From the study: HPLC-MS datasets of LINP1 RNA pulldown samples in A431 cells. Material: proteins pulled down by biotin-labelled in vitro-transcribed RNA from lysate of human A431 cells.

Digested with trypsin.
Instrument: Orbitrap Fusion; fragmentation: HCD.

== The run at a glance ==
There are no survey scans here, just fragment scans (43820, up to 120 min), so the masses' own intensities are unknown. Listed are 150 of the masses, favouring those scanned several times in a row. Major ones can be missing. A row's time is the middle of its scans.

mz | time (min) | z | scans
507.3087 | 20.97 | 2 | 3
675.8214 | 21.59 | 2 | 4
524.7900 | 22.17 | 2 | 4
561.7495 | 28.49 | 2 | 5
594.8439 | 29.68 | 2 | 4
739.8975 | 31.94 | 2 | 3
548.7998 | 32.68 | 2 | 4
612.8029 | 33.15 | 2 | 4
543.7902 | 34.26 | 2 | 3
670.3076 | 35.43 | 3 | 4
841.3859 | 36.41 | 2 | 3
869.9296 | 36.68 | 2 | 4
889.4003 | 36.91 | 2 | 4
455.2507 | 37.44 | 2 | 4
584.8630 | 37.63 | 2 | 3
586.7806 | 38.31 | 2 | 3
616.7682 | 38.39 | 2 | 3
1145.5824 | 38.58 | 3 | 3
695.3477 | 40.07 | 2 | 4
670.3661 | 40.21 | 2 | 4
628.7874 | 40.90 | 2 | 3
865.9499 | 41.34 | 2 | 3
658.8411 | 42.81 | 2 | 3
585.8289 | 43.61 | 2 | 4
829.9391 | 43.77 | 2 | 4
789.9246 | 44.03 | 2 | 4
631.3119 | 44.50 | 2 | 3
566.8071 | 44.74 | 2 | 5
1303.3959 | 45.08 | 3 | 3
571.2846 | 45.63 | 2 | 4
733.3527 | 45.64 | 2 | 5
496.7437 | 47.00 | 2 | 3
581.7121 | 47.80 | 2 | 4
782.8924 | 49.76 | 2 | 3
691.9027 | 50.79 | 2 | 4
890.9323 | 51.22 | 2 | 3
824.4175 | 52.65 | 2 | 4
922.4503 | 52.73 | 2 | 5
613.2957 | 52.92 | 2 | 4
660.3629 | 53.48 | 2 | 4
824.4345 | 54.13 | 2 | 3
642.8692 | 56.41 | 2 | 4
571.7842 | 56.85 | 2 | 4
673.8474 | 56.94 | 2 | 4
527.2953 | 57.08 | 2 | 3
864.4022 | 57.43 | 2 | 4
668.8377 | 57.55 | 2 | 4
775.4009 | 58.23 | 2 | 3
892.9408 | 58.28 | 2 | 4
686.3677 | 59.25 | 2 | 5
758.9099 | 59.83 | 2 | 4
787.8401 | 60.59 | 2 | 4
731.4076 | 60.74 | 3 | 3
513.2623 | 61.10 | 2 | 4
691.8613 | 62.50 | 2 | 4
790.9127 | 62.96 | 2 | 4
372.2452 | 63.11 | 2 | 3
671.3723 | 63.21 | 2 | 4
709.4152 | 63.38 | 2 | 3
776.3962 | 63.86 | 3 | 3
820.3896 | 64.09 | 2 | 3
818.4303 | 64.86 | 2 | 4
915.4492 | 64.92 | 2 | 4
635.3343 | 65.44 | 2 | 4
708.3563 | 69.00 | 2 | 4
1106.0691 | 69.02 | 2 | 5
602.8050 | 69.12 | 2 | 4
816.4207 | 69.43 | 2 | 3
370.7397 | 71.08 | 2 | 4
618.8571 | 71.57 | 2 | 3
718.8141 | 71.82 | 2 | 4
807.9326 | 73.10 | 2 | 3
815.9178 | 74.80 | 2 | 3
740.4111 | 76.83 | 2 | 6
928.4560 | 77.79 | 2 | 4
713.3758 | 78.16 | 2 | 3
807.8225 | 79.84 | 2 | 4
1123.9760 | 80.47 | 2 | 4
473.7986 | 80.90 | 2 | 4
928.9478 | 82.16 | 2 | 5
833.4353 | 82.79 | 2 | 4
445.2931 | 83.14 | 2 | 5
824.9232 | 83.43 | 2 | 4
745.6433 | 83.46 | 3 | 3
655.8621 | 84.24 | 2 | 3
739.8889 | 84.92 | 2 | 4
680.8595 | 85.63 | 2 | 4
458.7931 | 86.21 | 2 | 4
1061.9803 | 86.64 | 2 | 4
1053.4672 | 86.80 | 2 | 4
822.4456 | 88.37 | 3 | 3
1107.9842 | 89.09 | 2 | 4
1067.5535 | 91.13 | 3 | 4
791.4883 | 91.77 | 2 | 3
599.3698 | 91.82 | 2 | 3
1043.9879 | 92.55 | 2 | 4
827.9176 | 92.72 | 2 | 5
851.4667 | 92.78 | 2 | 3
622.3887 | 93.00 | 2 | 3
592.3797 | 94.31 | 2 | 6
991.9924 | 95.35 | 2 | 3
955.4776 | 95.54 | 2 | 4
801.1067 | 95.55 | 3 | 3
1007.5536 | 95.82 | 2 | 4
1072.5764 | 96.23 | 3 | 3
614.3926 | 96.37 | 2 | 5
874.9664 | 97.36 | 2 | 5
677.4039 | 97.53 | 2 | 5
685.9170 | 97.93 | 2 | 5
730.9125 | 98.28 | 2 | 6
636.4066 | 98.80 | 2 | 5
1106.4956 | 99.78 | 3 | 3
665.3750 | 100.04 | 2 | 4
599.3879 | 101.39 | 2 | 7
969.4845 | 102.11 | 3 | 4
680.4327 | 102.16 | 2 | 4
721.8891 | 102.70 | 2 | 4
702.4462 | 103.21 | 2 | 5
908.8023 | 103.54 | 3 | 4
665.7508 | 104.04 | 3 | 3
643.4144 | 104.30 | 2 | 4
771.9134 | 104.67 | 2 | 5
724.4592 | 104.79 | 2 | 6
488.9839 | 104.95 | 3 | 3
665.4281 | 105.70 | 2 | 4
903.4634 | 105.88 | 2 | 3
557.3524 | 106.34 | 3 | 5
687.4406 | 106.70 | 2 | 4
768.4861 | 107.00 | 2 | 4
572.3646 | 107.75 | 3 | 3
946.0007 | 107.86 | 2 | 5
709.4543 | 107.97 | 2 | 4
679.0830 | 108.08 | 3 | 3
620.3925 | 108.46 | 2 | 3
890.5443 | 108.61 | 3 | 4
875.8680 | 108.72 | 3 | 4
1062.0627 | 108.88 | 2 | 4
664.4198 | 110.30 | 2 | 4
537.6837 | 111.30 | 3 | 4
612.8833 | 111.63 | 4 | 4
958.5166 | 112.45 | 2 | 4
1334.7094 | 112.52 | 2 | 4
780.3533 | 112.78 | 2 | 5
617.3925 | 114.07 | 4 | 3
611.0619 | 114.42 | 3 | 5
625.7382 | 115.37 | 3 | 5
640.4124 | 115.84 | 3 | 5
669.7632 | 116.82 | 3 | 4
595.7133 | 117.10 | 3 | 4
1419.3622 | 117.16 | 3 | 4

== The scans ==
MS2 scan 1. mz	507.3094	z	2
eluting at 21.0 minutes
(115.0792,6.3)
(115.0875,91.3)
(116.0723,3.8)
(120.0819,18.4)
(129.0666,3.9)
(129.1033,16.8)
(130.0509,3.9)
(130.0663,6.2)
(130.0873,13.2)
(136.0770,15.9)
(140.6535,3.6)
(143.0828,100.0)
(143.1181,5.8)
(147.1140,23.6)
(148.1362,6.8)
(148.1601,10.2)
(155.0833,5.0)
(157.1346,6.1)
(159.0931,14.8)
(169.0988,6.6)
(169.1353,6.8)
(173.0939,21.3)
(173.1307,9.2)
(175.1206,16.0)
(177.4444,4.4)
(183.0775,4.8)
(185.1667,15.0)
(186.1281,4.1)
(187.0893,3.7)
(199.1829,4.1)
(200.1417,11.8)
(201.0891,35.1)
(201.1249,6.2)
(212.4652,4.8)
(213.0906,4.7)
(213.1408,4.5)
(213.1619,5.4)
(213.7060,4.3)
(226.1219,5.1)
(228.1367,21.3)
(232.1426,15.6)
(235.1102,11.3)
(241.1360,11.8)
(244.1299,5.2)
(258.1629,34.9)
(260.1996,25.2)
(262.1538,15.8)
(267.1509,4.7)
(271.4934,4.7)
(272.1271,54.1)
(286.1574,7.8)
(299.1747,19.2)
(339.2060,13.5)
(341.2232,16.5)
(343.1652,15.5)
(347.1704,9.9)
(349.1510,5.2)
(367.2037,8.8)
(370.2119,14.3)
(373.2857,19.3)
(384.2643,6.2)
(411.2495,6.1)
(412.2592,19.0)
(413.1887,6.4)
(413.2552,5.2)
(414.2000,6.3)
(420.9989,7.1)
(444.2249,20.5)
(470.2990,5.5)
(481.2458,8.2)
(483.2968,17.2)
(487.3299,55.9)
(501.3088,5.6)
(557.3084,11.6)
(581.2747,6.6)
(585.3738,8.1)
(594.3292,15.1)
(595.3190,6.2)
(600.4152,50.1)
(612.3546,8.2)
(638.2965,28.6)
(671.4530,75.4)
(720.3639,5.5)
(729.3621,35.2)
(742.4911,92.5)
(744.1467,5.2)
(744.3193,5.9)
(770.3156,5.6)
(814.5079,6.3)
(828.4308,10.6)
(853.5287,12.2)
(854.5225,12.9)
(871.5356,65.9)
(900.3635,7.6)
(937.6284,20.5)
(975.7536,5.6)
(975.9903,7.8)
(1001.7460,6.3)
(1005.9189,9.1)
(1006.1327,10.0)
Identified fragments: 115.0875 is a(2), 129.1033 is y(1)-18, 130.0873 is y(1)-17, 143.0828 is b(2), 147.1140 is y(1), 173.0939 is internal AE-28, 183.0775 is internal AE-18, 200.1417 is internal IN-28, 201.0891 is internal AE, 228.1367 is internal IN, 244.1299 is a(3), 260.1996 is y(2), 272.1271 is b(3), 299.1747 is internal AIN, 341.2232 is internal INI, 343.1652 is b(4), 370.2119 is internal AAIN, 373.2857 is y(3), 412.2592 is internal AINI, 414.2000 is b(5), 470.2990 is y(4)-17, 487.3299 is y(4), 600.4152 is y(5), 671.4530 is y(6), 742.4911 is y(7), 853.5287 is y(8)-18, 871.5356 is y(8)
Best candidate: AAEAAINILK (0.99)
Protein: Interferon-inducible double-stranded RNA-dependent protein kinase activator A (PRKRA, O75569)

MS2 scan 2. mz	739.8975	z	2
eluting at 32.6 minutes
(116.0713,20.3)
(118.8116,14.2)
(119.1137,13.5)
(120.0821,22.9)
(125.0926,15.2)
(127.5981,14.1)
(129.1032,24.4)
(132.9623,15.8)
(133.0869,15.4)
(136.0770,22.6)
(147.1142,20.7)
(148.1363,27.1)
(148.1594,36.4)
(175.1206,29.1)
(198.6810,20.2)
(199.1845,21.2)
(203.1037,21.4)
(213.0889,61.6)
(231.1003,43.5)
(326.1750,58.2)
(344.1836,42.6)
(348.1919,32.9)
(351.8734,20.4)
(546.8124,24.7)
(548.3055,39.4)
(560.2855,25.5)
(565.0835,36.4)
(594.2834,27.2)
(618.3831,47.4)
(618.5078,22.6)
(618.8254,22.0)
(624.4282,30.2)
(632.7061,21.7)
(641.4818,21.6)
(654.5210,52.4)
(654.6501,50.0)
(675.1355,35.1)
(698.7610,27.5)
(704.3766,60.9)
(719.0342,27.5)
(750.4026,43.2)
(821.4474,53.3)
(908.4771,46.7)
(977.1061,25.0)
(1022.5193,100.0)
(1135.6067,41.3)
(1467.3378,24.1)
Identified fragments: 129.1032 is y(1)-18, 147.1142 is y(1), 203.1037 is a(2), 213.0889 is b(2)-18, 231.1003 is b(2), 326.1750 is b(3)-18, 344.1836 is b(3), 348.1919 is y(3), 548.3055 is y(5), 750.4026 is y(7), 821.4474 is y(8), 908.4771 is y(9), 1022.5193 is y(10), 1135.6067 is y(11)
Best candidate: ETLLNSATTSLNSK (0.99)
Protein: T-complex protein 1 subunit delta (CCT4, P50991)

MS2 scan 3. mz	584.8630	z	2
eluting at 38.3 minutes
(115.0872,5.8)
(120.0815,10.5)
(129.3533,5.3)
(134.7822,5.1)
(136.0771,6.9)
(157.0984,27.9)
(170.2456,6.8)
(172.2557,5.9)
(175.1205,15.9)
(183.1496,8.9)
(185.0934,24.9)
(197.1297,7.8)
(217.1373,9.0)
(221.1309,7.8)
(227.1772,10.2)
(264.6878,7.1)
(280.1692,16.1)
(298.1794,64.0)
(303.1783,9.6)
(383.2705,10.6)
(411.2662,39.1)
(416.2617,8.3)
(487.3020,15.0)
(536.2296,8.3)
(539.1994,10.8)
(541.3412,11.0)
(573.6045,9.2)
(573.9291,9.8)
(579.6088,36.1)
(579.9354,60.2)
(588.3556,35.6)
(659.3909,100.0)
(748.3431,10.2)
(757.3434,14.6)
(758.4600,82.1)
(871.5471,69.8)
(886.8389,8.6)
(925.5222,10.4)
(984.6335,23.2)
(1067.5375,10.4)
Identified fragments: 157.0984 is a(2), 175.1205 is y(1), 185.0934 is b(2), 227.1772 is internal IL, 280.1692 is b(3)-18, 298.1794 is b(3), 383.2705 is a(4), 411.2662 is b(4), 416.2617 is y(4), 487.3020 is y(5), 541.3412 is y(11)^2, 588.3556 is y(6), 659.3909 is y(7), 758.4600 is y(8), 871.5471 is y(9), 984.6335 is y(10)
Best candidate: SPILVATAVAAR (0.99)
Protein: ATP-dependent RNA helicase DDX3X (DDX3X, O00571) (or a close relative)

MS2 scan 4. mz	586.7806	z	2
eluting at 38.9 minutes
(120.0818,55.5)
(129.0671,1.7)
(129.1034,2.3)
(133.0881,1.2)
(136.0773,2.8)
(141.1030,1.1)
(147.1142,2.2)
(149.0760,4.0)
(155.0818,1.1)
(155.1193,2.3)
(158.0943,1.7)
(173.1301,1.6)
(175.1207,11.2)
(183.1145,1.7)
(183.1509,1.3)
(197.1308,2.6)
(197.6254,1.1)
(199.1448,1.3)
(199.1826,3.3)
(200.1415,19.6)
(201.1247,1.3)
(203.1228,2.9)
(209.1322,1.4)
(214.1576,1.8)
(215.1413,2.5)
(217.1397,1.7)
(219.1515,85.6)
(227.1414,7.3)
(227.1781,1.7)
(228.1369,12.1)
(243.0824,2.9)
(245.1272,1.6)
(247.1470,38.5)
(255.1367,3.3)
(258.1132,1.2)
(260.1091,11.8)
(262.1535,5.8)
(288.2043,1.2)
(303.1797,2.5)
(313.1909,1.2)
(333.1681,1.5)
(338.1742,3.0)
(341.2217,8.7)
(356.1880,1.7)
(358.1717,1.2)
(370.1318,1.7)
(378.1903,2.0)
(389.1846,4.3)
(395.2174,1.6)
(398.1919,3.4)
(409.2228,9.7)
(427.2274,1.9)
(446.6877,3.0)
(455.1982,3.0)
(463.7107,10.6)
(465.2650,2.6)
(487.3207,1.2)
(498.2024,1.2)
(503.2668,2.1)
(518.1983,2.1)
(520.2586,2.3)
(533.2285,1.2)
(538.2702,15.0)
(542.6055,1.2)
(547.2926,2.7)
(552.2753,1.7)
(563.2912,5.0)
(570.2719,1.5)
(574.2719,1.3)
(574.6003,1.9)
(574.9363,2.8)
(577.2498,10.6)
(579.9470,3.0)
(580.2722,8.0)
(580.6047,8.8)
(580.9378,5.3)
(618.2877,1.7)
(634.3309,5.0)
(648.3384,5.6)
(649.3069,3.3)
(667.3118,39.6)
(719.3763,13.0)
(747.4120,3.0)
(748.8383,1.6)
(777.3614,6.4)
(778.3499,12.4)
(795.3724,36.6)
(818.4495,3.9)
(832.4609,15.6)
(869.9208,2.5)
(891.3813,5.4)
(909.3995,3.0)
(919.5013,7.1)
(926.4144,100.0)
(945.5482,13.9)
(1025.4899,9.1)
Identified fragments: 120.0818 is immonium F, 158.0943 is y(1)-17, 175.1207 is y(1), 219.1515 is a(2), 245.1272 is y(2)-17, 247.1470 is b(2), 258.1132 is internal QE, 260.1091 is internal MQ, 262.1535 is y(2), 378.1903 is b(3), 389.1846 is y(6)-18^2, 398.1919 is y(6)^2, 409.2228 is y(3), 455.1982 is y(7)-17^2, 463.7107 is y(7)^2, 518.1983 is internal MQEE, 520.2586 is y(4)-18, 538.2702 is y(4), 649.3069 is y(5)-18, 667.3118 is y(5), 777.3614 is y(6)-18, 778.3499 is y(6)-17, 795.3724 is y(6), 926.4144 is y(7), 1025.4899 is y(8)
Best candidate: FVMQEEFSR (0.99)
Protein: Protein disulfide-isomerase A3 (PDIA3, P30101)

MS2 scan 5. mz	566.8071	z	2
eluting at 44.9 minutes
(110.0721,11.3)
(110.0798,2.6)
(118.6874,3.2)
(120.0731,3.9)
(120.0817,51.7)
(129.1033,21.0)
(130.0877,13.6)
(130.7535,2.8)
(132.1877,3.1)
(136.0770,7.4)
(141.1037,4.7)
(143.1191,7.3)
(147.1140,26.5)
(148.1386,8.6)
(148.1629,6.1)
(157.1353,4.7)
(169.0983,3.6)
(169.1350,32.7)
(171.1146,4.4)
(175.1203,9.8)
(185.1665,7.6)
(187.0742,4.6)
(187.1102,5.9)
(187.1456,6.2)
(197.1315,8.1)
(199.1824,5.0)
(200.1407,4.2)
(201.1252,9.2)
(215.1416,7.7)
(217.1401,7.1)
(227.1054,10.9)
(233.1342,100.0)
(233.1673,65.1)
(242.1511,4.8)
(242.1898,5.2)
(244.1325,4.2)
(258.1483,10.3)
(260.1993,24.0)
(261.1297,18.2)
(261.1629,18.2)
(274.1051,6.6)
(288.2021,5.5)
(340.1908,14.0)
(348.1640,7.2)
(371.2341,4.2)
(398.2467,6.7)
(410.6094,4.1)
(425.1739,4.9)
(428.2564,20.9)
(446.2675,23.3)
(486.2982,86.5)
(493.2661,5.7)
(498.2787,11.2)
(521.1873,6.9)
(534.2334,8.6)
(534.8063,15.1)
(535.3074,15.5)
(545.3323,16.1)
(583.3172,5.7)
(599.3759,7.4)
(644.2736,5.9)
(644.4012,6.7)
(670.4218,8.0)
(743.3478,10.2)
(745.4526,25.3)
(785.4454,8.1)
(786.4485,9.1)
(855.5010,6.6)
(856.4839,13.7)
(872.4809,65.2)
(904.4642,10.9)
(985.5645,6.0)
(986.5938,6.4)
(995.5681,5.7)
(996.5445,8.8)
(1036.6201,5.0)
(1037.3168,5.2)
Identified fragments: 129.1033 is y(1)-18, 130.0877 is y(1)-17, 147.1140 is y(1), 197.1315 is b(2)-64, 233.1342 is a(2), 242.1898 is y(2)-18, 260.1993 is y(2), 261.1297 is b(2), 274.1051 is internal SDA, 340.1908 is internal IPE, 348.1640 is b(3), 371.2341 is y(3)-18, 486.2982 is y(4), 534.2334 is b(5), 534.8063 is parent-64^2, 535.3074 is parent-64^2 M+1, 583.3172 is b(6)-64, 599.3759 is y(5), 670.4218 is y(6), 785.4454 is y(7), 872.4809 is y(8), 985.5645 is y(9)
Best candidate: M[Oxidation]ISDAIPELK (0.99)
Protein: Malate dehydrogenase, mitochondrial (MDH2, P40926)

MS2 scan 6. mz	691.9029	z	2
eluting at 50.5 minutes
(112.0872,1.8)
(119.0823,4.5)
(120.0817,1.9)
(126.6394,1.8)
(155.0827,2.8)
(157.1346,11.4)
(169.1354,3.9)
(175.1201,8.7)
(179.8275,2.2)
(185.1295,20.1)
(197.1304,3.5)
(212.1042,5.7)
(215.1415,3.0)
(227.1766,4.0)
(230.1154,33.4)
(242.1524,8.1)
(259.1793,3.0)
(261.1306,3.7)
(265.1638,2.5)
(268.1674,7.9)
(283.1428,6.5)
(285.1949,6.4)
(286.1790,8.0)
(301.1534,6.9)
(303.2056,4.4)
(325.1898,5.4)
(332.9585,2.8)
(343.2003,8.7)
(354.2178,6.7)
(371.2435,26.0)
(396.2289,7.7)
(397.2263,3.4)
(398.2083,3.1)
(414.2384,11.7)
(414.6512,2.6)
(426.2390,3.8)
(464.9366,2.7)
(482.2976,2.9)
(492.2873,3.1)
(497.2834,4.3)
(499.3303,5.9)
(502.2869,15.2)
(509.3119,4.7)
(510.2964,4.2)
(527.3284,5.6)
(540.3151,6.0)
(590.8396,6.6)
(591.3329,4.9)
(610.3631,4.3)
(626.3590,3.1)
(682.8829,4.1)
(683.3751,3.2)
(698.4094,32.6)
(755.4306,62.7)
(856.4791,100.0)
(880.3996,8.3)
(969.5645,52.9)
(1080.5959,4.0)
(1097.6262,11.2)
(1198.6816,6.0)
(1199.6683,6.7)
Identified fragments: 112.0872 is immonium R-17, 155.0827 is internal GP, 157.1346 is a(2), 169.1354 is internal PV-28, 175.1201 is y(1), 185.1295 is b(2), 197.1304 is internal PV, 212.1042 is internal TQ-18, 215.1415 is internal LT, 230.1154 is internal TQ, 242.1524 is internal QL, 268.1674 is b(3)-18, 283.1428 is internal ATQ-18, 286.1790 is b(3), 301.1534 is internal ATQ, 325.1898 is internal TQL-18, 343.2003 is internal TQL, 354.2178 is y(3)-17, 371.2435 is y(3), 396.2289 is b(4)-18, 414.2384 is b(4), 499.3303 is a(5), 502.2869 is y(4), 509.3119 is b(5)-18, 510.2964 is b(5)-17, 527.3284 is b(5), 540.3151 is y(10)-18^2, 590.8396 is y(11)-18^2, 591.3329 is y(11)-17^2, 610.3631 is b(6)-18, 626.3590 is y(12)-18^2, 698.4094 is y(6), 755.4306 is y(7), 856.4791 is y(8), 969.5645 is y(9), 1080.5959 is y(10)-17, 1097.6262 is y(10), 1198.6816 is y(11)
Best candidate: LATQLTGPVMPVR (0.99)
Protein: Large ribosomal subunit protein eL13 (RPL13, P26373)

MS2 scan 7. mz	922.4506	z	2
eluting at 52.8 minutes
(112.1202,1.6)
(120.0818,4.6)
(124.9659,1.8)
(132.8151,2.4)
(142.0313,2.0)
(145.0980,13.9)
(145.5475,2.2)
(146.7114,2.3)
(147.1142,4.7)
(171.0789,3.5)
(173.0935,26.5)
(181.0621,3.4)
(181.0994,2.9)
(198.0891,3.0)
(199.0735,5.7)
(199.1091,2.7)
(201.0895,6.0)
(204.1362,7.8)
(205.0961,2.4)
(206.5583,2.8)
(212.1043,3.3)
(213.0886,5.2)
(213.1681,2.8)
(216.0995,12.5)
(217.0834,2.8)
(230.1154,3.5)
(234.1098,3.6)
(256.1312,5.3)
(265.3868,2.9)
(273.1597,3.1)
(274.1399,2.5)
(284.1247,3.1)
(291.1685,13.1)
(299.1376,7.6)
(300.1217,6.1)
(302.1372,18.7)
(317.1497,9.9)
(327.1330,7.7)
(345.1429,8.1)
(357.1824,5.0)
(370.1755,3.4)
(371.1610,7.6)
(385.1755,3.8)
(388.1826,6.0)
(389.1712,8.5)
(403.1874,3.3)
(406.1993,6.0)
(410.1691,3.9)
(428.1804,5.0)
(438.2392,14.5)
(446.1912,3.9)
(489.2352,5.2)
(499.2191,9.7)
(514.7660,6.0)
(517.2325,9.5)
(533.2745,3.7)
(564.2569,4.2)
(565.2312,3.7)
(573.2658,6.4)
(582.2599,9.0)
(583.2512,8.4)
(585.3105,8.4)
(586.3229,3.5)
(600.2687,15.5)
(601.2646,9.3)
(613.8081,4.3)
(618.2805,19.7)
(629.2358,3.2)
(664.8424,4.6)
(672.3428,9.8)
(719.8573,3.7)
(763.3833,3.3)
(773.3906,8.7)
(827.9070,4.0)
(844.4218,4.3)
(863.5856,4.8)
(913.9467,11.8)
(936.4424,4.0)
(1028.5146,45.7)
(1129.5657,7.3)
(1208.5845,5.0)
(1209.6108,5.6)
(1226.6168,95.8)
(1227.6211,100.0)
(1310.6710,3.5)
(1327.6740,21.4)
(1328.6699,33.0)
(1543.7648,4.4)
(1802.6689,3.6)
Identified fragments: 120.0818 is immonium F, 145.0980 is a(2), 147.1142 is y(1), 173.0935 is b(2), 181.0994 is internal TP-18, 198.0891 is internal SQ-18, 199.0735 is internal ES-18, 199.1091 is internal TP, 201.0895 is internal AE, 204.1362 is y(2), 212.1043 is internal QT-18, 216.0995 is internal SQ, 217.0834 is internal ES, 230.1154 is internal QT, 256.1312 is internal PSA, 273.1597 is y(3)-18, 274.1399 is a(3), 284.1247 is b(3)-18, 291.1685 is y(3), 299.1376 is internal SQT-18, 302.1372 is b(3), 317.1497 is internal SQT, 327.1330 is internal ESQ-18, 345.1429 is internal ESQ, 357.1824 is internal TPSA, 371.1610 is b(4)-18, 389.1712 is b(4), 438.2392 is y(4), 446.1912 is internal ESQT, 489.2352 is a(5), 499.2191 is b(5)-18, 514.7660 is y(10)^2, 517.2325 is b(5), 585.3105 is y(5), 600.2687 is b(6)-18, 613.8081 is y(12)^2, 618.2805 is b(6), 672.3428 is y(6), 719.8573 is y(14)-17^2, 773.3906 is y(7), 844.4218 is y(8), 1028.5146 is y(10), 1129.5657 is y(11), 1226.6168 is y(12), 1227.6211 is y(12) M+1, 1327.6740 is y(13), 1328.6699 is y(13) M+1
Best candidate: TAESQTPTPSATSFFSGK (0.99)
Protein: Double-stranded RNA-specific adenosine deaminase (ADAR, P55265)

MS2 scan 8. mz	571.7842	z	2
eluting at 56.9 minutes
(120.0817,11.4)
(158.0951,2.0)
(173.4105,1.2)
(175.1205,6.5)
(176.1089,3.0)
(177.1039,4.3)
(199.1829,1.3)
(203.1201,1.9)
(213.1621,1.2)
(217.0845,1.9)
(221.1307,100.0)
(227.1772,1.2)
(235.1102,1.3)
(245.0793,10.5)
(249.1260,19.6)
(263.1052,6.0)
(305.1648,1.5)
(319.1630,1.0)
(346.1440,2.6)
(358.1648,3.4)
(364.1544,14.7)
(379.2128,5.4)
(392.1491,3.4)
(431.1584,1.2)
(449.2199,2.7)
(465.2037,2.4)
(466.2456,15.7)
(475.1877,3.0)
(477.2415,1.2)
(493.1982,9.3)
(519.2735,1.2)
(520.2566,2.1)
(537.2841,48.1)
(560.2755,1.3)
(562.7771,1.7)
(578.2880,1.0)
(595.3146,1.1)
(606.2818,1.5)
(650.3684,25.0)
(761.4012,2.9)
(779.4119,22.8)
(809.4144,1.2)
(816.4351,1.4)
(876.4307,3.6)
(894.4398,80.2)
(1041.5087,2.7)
Identified fragments: 120.0817 is immonium F, 158.0951 is y(1)-17, 175.1205 is y(1), 217.0845 is internal DE-28, 221.1307 is a(2), 235.1102 is internal FD-28, 245.0793 is internal DE, 249.1260 is b(2), 263.1052 is internal FD, 305.1648 is y(2)-17, 346.1440 is b(3)-18, 358.1648 is internal DEI, 364.1544 is b(3), 379.2128 is y(3), 392.1491 is internal FDE, 449.2199 is y(4)-17, 465.2037 is a(4), 466.2456 is y(4), 475.1877 is b(4)-18, 493.1982 is b(4), 519.2735 is y(5)-18, 520.2566 is y(5)-17, 537.2841 is y(5), 562.7771 is parent-18^2, 578.2880 is a(5), 606.2818 is b(5), 650.3684 is y(6), 761.4012 is y(7)-18, 779.4119 is y(7), 876.4307 is y(8)-18, 894.4398 is y(8), 1041.5087 is y(9)
Best candidate: TFDEIASGFR (0.99)
Protein: Solute carrier family 2, facilitated glucose transporter member 1 (SLC2A1, P11166)

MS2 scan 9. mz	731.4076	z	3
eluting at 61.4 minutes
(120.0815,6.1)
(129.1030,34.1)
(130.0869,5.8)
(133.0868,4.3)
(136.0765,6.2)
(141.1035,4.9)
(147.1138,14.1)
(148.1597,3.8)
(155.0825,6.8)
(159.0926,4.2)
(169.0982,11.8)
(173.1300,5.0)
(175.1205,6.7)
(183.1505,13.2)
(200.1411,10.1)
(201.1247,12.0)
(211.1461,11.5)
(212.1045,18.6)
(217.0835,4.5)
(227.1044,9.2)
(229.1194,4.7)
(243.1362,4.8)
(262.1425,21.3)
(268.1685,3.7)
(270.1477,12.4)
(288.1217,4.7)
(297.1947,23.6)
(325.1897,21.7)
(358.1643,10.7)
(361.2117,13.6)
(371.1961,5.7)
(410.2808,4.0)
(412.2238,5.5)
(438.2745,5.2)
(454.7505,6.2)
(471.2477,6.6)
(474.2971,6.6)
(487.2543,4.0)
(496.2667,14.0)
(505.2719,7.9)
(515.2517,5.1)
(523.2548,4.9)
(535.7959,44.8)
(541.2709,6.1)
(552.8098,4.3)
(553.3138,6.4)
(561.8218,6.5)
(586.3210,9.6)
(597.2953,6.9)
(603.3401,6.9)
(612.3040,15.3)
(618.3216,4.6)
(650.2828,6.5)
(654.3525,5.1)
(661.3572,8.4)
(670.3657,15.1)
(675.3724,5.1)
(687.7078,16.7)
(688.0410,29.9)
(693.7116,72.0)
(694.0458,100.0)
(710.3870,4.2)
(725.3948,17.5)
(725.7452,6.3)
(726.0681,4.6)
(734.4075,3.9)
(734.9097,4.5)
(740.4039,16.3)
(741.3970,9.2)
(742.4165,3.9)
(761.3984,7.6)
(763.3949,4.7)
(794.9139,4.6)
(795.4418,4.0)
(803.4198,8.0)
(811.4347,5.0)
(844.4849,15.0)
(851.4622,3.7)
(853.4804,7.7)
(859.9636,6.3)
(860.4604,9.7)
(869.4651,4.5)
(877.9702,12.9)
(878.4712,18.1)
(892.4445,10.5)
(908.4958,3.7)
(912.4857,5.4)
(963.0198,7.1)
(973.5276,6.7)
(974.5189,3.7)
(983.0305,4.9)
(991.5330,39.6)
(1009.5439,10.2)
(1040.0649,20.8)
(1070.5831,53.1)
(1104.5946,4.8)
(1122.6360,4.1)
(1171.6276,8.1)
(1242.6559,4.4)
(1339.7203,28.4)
Identified fragments: 129.1030 is y(1)-18, 130.0869 is y(1)-17, 141.1035 is internal PA-28, 147.1138 is y(1), 155.0825 is internal PG, 169.0982 is internal PA, 173.1300 is internal LS-28, 183.1505 is a(2), 200.1411 is internal AK, 201.1247 is internal LS, 211.1461 is b(2), 212.1045 is internal PGG, 217.0835 is internal SE, 227.1044 is internal PE, 243.1362 is internal EI, 262.1425 is y(2), 268.1685 is b(3), 270.1477 is internal PAT, 288.1217 is internal SEA, 297.1947 is a(4), 325.1897 is b(4), 361.2117 is y(3), 371.1961 is internal EIQ, 410.2808 is a(5), 412.2238 is internal PGGLS, 438.2745 is b(5), 474.2971 is y(4), 535.7959 is y(9)^2, 552.8098 is b(12)-18^2, 561.8218 is b(12)^2, 586.3210 is y(10)^2, 597.2953 is internal PEIQE, 603.3401 is y(5), 654.3525 is b(7), 661.3572 is y(12)-18^2, 670.3657 is y(12)^2, 693.7116 is y(20)^3, 694.0458 is y(20)^3 M+1, 725.3948 is b(8), 734.4075 is y(13)^2, 734.9097 is y(13)^2 M+1, 795.4418 is b(16)^2, 844.4849 is y(7), 853.4804 is b(9), 859.9636 is b(17)^2, 860.4604 is b(17)^2 M+1, 869.4651 is y(16)-17^2, 877.9702 is y(16)^2, 878.4712 is y(16)^2 M+1, 963.0198 is y(18)^2, 973.5276 is y(8), 983.0305 is y(19)-17^2, 991.5330 is y(19)^2, 1040.0649 is y(20)^2, 1070.5831 is y(9), 1122.6360 is b(12), 1171.6276 is y(10), 1242.6559 is y(11), 1339.7203 is y(12)
Best candidate: IPGGLSEAKPATPEIQEIVDK (0.99)
Protein: Cystatin-A (CSTA, P01040)

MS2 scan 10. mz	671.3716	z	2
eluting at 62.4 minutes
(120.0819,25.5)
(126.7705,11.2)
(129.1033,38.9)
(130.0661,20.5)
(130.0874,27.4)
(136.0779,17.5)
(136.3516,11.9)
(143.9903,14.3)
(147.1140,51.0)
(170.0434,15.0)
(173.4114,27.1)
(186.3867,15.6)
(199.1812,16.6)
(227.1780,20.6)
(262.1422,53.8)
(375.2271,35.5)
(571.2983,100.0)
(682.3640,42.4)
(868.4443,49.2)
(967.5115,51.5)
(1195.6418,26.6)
Identified fragments: 129.1033 is y(1)-18, 130.0874 is y(1)-17, 147.1140 is y(1), 375.2271 is y(3), 571.2983 is y(5)-18, 868.4443 is b(7), 967.5115 is b(8)
Best candidate: KVM[Oxidation]HLQDVEVK (0.90)
Protein: E3 ubiquitin-protein ligase TRIM4 (TRIM4, Q9C037)

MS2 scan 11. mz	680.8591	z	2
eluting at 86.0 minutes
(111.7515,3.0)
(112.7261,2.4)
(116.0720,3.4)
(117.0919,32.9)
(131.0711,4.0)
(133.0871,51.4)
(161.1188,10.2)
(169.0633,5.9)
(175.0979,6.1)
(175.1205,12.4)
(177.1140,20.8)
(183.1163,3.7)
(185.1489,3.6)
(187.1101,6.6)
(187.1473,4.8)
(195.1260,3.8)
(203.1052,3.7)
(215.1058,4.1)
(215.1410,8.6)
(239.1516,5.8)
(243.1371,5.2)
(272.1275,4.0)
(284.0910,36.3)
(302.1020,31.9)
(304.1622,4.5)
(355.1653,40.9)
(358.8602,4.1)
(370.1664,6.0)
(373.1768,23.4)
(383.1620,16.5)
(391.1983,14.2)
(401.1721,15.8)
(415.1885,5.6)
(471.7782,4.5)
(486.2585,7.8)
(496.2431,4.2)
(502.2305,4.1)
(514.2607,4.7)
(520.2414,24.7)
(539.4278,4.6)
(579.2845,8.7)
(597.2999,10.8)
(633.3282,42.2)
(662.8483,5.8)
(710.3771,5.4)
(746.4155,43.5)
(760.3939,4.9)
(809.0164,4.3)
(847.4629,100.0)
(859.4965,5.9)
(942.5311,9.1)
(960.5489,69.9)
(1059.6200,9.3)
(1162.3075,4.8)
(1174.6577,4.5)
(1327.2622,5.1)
Identified fragments: 169.0633 is b(2)-18, 175.1205 is y(1), 187.1101 is internal DV-28, 187.1473 is internal LT-28, 215.1058 is internal DV, 215.1410 is internal LT, 243.1371 is internal LE, 272.1275 is internal GDV, 284.0910 is b(3)-18, 302.1020 is b(3), 304.1622 is y(2), 373.1768 is a(4), 383.1620 is b(4)-18, 391.1983 is y(3), 401.1721 is b(4), 486.2585 is a(5), 496.2431 is b(5)-18, 502.2305 is y(4)-18, 514.2607 is b(5), 520.2414 is y(4), 597.2999 is b(6)-18, 633.3282 is y(5), 710.3771 is b(7)-18, 746.4155 is y(6), 847.4629 is y(7), 942.5311 is y(8)-18, 960.5489 is y(8), 1059.6200 is y(9)
Best candidate: EGDVLTLLESER (0.99)
Protein: Small ribosomal subunit protein eS28 (RPS28, P62857)

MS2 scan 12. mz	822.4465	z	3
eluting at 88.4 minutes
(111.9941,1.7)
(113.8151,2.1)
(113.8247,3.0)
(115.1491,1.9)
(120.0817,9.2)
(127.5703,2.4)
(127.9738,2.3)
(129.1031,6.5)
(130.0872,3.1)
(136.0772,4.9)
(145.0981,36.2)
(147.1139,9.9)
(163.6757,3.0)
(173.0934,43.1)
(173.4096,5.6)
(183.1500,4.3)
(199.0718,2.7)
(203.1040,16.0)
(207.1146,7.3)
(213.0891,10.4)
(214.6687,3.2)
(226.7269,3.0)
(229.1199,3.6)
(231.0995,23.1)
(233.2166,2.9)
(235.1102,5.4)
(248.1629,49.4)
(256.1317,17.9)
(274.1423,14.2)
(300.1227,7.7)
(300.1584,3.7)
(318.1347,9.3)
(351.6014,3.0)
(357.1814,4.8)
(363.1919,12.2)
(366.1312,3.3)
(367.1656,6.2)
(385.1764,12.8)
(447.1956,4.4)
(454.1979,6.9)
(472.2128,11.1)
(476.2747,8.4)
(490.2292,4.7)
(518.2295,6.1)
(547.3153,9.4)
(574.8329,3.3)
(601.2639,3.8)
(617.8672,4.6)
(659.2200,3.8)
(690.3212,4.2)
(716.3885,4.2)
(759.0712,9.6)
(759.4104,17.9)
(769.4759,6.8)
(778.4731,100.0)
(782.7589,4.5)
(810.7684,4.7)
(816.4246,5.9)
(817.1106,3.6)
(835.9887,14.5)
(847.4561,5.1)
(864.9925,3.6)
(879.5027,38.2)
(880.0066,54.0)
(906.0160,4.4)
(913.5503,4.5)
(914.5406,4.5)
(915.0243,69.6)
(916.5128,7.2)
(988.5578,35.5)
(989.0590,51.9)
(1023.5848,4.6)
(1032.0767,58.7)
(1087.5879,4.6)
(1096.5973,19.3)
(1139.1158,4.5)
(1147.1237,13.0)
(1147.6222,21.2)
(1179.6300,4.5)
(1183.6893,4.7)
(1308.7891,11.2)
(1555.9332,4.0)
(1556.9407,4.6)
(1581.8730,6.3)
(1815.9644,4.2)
Identified fragments: 120.0817 is immonium F, 129.1031 is y(1)-18, 130.0872 is y(1)-17, 136.0772 is immonium Y, 145.0981 is a(2), 147.1139 is y(1), 173.0934 is b(2), 203.1040 is internal TE-28, 207.1146 is internal SF-28, 213.0891 is internal DP, 229.1199 is internal LD, 231.0995 is internal TE, 235.1102 is internal SF, 248.1629 is y(2), 256.1317 is b(3)-18, 274.1423 is b(3), 300.1227 is internal SDP, 300.1584 is internal ALD, 318.1347 is internal TES, 363.1919 is y(3), 385.1764 is b(4)-18, 472.2128 is b(5)-18, 476.2747 is y(4), 547.3153 is y(5), 690.3212 is b(7)-18, 769.4759 is y(14)-18^2, 778.4731 is y(14)^2, 816.4246 is b(15)-18^2, 835.9887 is y(15)^2, 879.5027 is y(16)^2, 880.0066 is y(16)^2 M+1, 906.0160 is y(17)-18^2, 913.5503 is y(9), 915.0243 is y(17)^2, 988.5578 is y(18)^2, 989.0590 is y(18)^2 M+1, 1032.0767 is y(19)^2, 1087.5879 is y(20)-18^2, 1096.5973 is y(20)^2, 1147.1237 is y(21)^2, 1147.6222 is y(21)^2 M+1, 1555.9332 is y(14), 1556.9407 is y(14) M+1
Best candidate: TATESFASDPILYRPVAVALDTK (0.99)
Protein: Pyruvate kinase PKM (PKM, P14618)

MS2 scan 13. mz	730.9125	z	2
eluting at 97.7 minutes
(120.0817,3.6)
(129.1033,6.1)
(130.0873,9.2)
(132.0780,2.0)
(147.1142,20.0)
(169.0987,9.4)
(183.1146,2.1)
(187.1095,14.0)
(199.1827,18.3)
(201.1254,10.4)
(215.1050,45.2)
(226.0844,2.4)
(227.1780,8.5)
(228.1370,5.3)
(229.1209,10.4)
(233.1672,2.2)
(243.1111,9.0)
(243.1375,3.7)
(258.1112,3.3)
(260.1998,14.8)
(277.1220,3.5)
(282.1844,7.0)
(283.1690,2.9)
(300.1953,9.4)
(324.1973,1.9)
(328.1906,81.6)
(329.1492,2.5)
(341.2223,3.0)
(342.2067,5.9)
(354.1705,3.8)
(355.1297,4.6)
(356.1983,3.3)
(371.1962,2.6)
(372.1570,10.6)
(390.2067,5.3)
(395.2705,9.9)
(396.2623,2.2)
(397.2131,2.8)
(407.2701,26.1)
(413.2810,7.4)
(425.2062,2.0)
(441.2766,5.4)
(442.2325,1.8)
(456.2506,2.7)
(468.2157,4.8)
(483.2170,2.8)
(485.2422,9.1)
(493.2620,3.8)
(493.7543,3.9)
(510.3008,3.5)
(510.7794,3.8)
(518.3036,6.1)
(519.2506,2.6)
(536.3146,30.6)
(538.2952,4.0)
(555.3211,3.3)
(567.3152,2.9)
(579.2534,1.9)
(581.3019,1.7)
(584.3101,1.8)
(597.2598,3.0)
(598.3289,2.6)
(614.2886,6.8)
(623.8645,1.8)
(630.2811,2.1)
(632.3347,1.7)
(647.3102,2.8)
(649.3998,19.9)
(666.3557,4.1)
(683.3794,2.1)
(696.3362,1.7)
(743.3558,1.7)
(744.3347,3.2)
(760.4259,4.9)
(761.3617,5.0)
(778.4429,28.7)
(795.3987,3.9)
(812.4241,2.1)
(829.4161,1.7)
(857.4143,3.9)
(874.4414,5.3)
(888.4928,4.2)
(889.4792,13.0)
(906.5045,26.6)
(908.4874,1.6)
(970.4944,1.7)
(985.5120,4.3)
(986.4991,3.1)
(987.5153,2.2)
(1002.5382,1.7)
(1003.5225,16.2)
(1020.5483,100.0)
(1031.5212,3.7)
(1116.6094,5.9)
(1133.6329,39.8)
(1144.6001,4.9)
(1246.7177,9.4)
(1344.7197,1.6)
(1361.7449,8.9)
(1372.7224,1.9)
Identified fragments: 120.0817 is immonium F, 129.1033 is y(1)-18, 130.0873 is y(1)-17, 147.1142 is y(1), 187.1095 is a(2), 199.1827 is internal LL-28, 201.1254 is internal DL-28, 215.1050 is b(2), 227.1780 is internal LL, 228.1370 is internal LN, 229.1209 is internal DL, 243.1111 is internal NQ, 243.1375 is internal EI, 258.1112 is internal QE, 260.1998 is y(2), 277.1220 is internal EF, 300.1953 is a(3), 328.1906 is b(3), 341.2223 is internal LLN, 342.2067 is internal DLL, 356.1983 is internal LNQ, 371.1962 is internal QEI, 372.1570 is internal NQE, 390.2067 is internal IEF, 407.2701 is y(3), 413.2810 is a(4), 441.2766 is b(4), 456.2506 is internal DLLN, 485.2422 is internal LNQE, 510.7794 is y(8)^2, 518.3036 is y(4)-18, 519.2506 is internal EIEF, 536.3146 is y(4), 538.2952 is b(5)-17, 555.3211 is b(5), 567.3152 is y(9)^2, 623.8645 is y(10)^2, 649.3998 is y(5), 666.3557 is b(6)-17, 683.3794 is b(6), 760.4259 is y(6)-18, 778.4429 is y(6), 795.3987 is b(7)-17, 812.4241 is b(7), 888.4928 is y(7)-18, 889.4792 is y(7)-17, 906.5045 is y(7), 908.4874 is b(8)-17, 1002.5382 is y(8)-18, 1003.5225 is y(8)-17, 1020.5483 is y(8), 1116.6094 is y(9)-17, 1133.6329 is y(9), 1246.7177 is y(10), 1344.7197 is y(11)-17, 1361.7449 is y(11)
Best candidate: VDLLNQEIEFLK (0.99)
Protein: Keratin, type II cytoskeletal 2 epidermal (KRT2, P35908) (or a close relative)

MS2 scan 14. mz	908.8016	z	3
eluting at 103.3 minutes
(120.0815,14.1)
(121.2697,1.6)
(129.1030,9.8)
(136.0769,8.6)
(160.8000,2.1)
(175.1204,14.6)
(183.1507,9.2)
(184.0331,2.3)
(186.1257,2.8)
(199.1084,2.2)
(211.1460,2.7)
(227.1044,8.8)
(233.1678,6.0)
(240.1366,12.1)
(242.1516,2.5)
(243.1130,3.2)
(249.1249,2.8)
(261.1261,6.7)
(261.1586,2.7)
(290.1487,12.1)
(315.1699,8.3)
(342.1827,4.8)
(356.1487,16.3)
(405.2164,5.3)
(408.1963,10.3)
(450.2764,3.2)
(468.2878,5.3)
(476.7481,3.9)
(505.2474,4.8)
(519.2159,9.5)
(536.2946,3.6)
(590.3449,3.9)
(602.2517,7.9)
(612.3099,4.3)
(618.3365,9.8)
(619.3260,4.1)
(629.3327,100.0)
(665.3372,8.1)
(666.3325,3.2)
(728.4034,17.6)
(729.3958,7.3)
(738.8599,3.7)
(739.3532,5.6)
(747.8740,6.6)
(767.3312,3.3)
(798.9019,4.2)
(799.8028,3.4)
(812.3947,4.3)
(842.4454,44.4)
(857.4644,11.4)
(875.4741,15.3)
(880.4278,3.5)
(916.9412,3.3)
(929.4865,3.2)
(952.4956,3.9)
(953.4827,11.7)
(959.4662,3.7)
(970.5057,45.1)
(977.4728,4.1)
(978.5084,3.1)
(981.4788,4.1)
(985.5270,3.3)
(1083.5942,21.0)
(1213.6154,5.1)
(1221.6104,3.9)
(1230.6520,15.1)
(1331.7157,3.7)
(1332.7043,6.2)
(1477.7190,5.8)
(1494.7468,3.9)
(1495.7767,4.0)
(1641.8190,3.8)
Identified fragments: 120.0815 is immonium F, 136.0769 is immonium Y, 175.1204 is y(1), 183.1507 is internal PI-28, 199.1084 is internal PE-28, 211.1460 is internal PI, 227.1044 is internal PE, 240.1366 is b(2)-18, 242.1516 is internal IQ, 243.1130 is internal QN, 249.1249 is internal TF, 261.1261 is internal PY, 290.1487 is y(2), 315.1699 is y(5)^2, 342.1827 is internal QNV, 356.1487 is internal PEE, 408.1963 is internal PYF, 476.7481 is y(8)-18^2, 505.2474 is internal PYFP, 519.2159 is internal PEEY, 536.2946 is internal KPYF, 612.3099 is y(5)-17, 618.3365 is internal PYFPI, 629.3327 is y(5), 665.3372 is b(5), 728.4034 is y(6), 738.8599 is b(12)-18^2, 739.3532 is b(12)-17^2, 747.8740 is b(12)^2, 767.3312 is internal PEEYTF, 812.3947 is b(13)-18^2, 842.4454 is y(7), 857.4644 is b(7)-18, 875.4741 is b(7), 916.9412 is y(15)-17^2, 952.4956 is y(8)-18, 953.4827 is y(8)-17, 970.5057 is y(8), 1083.5942 is y(9), 1213.6154 is y(10)-17, 1230.6520 is y(10), 1331.7157 is y(11), 1477.7190 is b(12)-17, 1494.7468 is b(12), 1641.8190 is b(13)
Best candidate: EKPYFPIPEEYTFIQNVPLEDR (0.99)
Protein: Heterogeneous nuclear ribonucleoprotein U (HNRNPU, Q00839)

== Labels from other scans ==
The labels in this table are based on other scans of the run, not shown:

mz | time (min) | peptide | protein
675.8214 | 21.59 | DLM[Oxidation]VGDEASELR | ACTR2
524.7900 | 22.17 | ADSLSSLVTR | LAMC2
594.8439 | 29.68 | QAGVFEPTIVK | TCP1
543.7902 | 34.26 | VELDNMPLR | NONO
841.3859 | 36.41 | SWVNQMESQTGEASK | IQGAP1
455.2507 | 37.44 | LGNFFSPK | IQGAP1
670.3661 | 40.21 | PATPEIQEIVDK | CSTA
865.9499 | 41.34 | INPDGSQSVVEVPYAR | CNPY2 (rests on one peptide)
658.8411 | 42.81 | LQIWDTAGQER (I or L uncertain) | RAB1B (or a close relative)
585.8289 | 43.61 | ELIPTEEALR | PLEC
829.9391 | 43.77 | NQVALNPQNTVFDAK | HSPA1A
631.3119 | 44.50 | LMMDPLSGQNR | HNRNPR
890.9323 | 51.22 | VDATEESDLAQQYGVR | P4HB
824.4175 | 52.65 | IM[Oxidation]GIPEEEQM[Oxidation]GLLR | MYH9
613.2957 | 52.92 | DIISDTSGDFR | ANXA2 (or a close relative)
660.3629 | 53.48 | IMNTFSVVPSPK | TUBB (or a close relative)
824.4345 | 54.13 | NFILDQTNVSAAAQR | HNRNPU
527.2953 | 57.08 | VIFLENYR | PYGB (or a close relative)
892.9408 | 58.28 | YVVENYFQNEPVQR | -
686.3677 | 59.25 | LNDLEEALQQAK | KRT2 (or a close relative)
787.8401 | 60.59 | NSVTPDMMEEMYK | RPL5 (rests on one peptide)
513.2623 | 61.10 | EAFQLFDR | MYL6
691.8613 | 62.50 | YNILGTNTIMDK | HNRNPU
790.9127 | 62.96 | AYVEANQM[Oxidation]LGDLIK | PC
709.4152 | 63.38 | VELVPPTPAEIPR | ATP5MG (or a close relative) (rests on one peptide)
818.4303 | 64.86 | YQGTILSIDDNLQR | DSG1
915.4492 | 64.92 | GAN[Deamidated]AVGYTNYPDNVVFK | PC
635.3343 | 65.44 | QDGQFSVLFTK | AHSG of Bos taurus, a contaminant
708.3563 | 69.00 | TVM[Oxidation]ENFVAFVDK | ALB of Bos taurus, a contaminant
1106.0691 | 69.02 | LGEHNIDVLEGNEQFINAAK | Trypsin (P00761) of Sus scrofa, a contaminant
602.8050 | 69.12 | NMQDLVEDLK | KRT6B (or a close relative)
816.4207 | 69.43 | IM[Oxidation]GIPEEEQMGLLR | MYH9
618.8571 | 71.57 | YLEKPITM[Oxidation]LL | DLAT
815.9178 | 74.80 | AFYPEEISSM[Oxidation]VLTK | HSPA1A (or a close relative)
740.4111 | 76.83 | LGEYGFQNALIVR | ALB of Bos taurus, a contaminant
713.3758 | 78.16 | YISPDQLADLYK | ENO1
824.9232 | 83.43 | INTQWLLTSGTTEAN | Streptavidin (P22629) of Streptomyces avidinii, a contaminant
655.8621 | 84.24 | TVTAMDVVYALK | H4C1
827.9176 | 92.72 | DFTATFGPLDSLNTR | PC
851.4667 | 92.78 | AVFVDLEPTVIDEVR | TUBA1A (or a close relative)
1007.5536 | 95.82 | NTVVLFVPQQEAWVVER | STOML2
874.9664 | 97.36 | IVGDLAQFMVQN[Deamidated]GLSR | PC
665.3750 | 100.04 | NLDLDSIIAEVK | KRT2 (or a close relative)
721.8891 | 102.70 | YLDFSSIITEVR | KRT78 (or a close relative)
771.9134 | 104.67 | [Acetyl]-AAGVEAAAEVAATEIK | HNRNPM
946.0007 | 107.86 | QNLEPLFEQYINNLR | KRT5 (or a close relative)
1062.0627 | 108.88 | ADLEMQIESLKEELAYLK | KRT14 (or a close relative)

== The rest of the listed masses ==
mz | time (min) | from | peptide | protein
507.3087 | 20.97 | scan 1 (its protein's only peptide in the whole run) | AAEAAINILK | PRKRA (rests on one peptide)
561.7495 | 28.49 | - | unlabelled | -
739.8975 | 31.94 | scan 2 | ETLLNSATTSLNSK | CCT4
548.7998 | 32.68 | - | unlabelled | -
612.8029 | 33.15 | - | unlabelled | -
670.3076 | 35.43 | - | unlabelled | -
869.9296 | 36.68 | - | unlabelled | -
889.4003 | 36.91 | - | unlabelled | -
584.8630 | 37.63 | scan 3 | SPILVATAVAAR | DDX3X (or a close relative)
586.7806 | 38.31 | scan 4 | FVMQEEFSR | PDIA3
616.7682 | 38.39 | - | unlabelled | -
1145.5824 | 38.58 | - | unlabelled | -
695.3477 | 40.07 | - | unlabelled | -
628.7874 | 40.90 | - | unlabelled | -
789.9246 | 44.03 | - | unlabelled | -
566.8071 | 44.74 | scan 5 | M[Oxidation]ISDAIPELK | MDH2
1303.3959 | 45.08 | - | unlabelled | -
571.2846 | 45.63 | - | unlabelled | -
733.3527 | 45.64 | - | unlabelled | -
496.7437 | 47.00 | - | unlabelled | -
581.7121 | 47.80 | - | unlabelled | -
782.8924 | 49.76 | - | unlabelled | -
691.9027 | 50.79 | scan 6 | LATQLTGPVMPVR | RPL13
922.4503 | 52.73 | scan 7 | TAESQTPTPSATSFFSGK | ADAR
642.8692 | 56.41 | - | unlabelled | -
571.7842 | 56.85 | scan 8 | TFDEIASGFR | SLC2A1
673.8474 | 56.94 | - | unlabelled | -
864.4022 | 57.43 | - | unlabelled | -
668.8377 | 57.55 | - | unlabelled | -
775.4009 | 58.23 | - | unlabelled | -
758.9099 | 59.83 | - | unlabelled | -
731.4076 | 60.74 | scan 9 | IPGGLSEAKPATPEIQEIVDK | CSTA
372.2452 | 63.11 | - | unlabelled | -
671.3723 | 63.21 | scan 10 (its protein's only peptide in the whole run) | KVM[Oxidation]HLQDVEVK | TRIM4 (rests on one peptide)
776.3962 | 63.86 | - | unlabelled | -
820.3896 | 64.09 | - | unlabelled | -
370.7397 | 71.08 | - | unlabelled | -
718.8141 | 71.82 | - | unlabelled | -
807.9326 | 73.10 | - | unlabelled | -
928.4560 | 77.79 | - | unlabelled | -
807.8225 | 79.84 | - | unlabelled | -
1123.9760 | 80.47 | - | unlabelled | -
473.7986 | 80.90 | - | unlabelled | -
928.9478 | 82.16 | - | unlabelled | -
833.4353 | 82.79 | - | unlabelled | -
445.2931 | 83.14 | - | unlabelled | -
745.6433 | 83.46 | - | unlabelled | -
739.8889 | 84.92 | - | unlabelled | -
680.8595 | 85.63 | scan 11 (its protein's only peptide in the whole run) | EGDVLTLLESER | RPS28 (rests on one peptide)
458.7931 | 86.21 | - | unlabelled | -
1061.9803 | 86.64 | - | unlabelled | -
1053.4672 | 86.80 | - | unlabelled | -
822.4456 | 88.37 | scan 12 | TATESFASDPILYRPVAVALDTK | PKM
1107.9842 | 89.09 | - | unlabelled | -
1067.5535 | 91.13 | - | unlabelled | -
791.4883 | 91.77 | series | probably a PEG-type polymer or detergent, one of a series 44.026 Da apart in neutral mass | -
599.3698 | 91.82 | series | probably a PEG-type polymer or detergent, one of a series 44.026 Da apart in neutral mass | -
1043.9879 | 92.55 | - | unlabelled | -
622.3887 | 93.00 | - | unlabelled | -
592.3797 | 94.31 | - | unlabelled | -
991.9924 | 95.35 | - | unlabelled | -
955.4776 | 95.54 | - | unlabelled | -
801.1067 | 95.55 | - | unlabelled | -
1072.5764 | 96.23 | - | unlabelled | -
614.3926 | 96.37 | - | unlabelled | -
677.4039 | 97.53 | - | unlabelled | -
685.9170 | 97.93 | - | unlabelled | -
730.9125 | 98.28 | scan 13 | VDLLNQEIEFLK | KRT2 (or a close relative)
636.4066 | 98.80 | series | probably a PEG-type polymer or detergent, one of a series 44.026 Da apart in neutral mass | -
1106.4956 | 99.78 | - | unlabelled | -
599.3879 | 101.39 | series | probably a PEG-type polymer or detergent, one of a series 44.026 Da apart in neutral mass | -
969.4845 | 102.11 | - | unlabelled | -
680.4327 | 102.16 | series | probably a PEG-type polymer or detergent, one of a series 44.026 Da apart in neutral mass | -
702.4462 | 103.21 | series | probably a PEG-type polymer or detergent, one of a series 44.026 Da apart in neutral mass | -
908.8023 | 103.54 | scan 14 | EKPYFPIPEEYTFIQNVPLEDR | HNRNPU
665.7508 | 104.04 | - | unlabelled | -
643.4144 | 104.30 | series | probably a PEG-type polymer or detergent, one of a series 44.026 Da apart in neutral mass | -
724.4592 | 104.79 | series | probably a PEG-type polymer or detergent, one of a series 44.026 Da apart in neutral mass | -
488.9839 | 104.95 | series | probably a PEG-type polymer or detergent, one of a series 44.026 Da apart in neutral mass | -
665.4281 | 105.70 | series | probably a PEG-type polymer or detergent, one of a series 44.026 Da apart in neutral mass | -
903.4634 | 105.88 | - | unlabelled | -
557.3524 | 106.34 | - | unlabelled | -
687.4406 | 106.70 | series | probably a PEG-type polymer or detergent, one of a series 44.026 Da apart in neutral mass | -
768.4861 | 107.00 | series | probably a PEG-type polymer or detergent, one of a series 44.026 Da apart in neutral mass | -
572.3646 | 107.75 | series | probably a PEG-type polymer or detergent, one of a series 44.026 Da apart in neutral mass | -
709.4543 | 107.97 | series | probably a PEG-type polymer or detergent, one of a series 44.026 Da apart in neutral mass | -
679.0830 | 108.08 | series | probably a PEG-type polymer or detergent, one of a series 44.026 Da apart in neutral mass | -
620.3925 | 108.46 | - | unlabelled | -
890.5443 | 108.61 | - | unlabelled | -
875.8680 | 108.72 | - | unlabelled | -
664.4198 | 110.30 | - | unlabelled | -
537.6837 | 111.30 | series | probably a PEG-type polymer or detergent, one of a series 44.026 Da apart in neutral mass | -
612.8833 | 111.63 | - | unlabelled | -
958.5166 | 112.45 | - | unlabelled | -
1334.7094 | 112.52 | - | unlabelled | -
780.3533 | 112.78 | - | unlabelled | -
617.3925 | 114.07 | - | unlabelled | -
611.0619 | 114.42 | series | probably a PEG-type polymer or detergent, one of a series 44.026 Da apart in neutral mass | -
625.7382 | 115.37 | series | probably a PEG-type polymer or detergent, one of a series 44.026 Da apart in neutral mass | -
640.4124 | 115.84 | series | probably a PEG-type polymer or detergent, one of a series 44.026 Da apart in neutral mass | -
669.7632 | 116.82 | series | probably a PEG-type polymer or detergent, one of a series 44.026 Da apart in neutral mass | -
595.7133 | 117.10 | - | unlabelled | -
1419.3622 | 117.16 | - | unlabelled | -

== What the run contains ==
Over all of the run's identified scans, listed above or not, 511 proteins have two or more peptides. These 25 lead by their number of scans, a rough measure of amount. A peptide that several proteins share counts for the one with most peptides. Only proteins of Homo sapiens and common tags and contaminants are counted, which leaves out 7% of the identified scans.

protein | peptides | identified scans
Streptavidin (P22629, Streptomyces avidinii), a common contaminant | 15 | 314
Keratin, type I cytoskeletal 10 (KRT10, P13645) | 37 | 252
Keratin, type II cytoskeletal 1 (KRT1, P04264) | 35 | 240
Keratin, type I cytoskeletal 9 (KRT9, P35527) | 36 | 209
Keratin, type II cytoskeletal 2 epidermal (KRT2, P35908) | 34 | 150
Myosin-9 (MYH9, P35579) | 58 | 143
Pyruvate carboxylase, mitochondrial (PC, P11498) | 37 | 143
Albumin (ALB, P02769, Bos taurus), a common contaminant | 19 | 118
Keratin, type I cytoskeletal 14 (KRT14, P02533) | 23 | 113
Actin, cytoplasmic 2 (ACTG1, P63261) (or a close relative) | 17 | 111
Plectin (PLEC, Q15149) | 51 | 76
Endoplasmic reticulum chaperone BiP (HSPA5, P11021) | 21 | 74
Keratin, type II cytoskeletal 5 (KRT5, P13647) | 20 | 64
Trypsin (P00761, Sus scrofa), a common contaminant | 14 | 57
Tubulin beta chain (TUBB, P07437) | 12 | 55
ATP synthase F(1) complex subunit beta, mitochondrial (ATP5F1B, P06576) | 14 | 54
ATP synthase F(1) complex subunit alpha, mitochondrial (ATP5F1A, P25705) | 15 | 47
Neuroblast differentiation-associated protein AHNAK (AHNAK, Q09666) | 33 | 46
Heat shock cognate 71 kDa protein (HSPA8, P11142) | 13 | 44
Dihydrolipoyllysine-residue acetyltransferase component of pyruvate dehydrogenase complex, mitochondrial (DLAT, P10515) | 14 | 41
Annexin A2 (ANXA2, P07355) | 16 | 40
Heat shock protein HSP 90-beta (HSP90AB1, P08238) | 13 | 39
Acetyl-CoA carboxylase 1 (ACACA, Q13085) | 22 | 37
Filamin-A (FLNA, P21333) | 23 | 36
Protein disulfide-isomerase A3 (PDIA3, P30101) | 15 | 31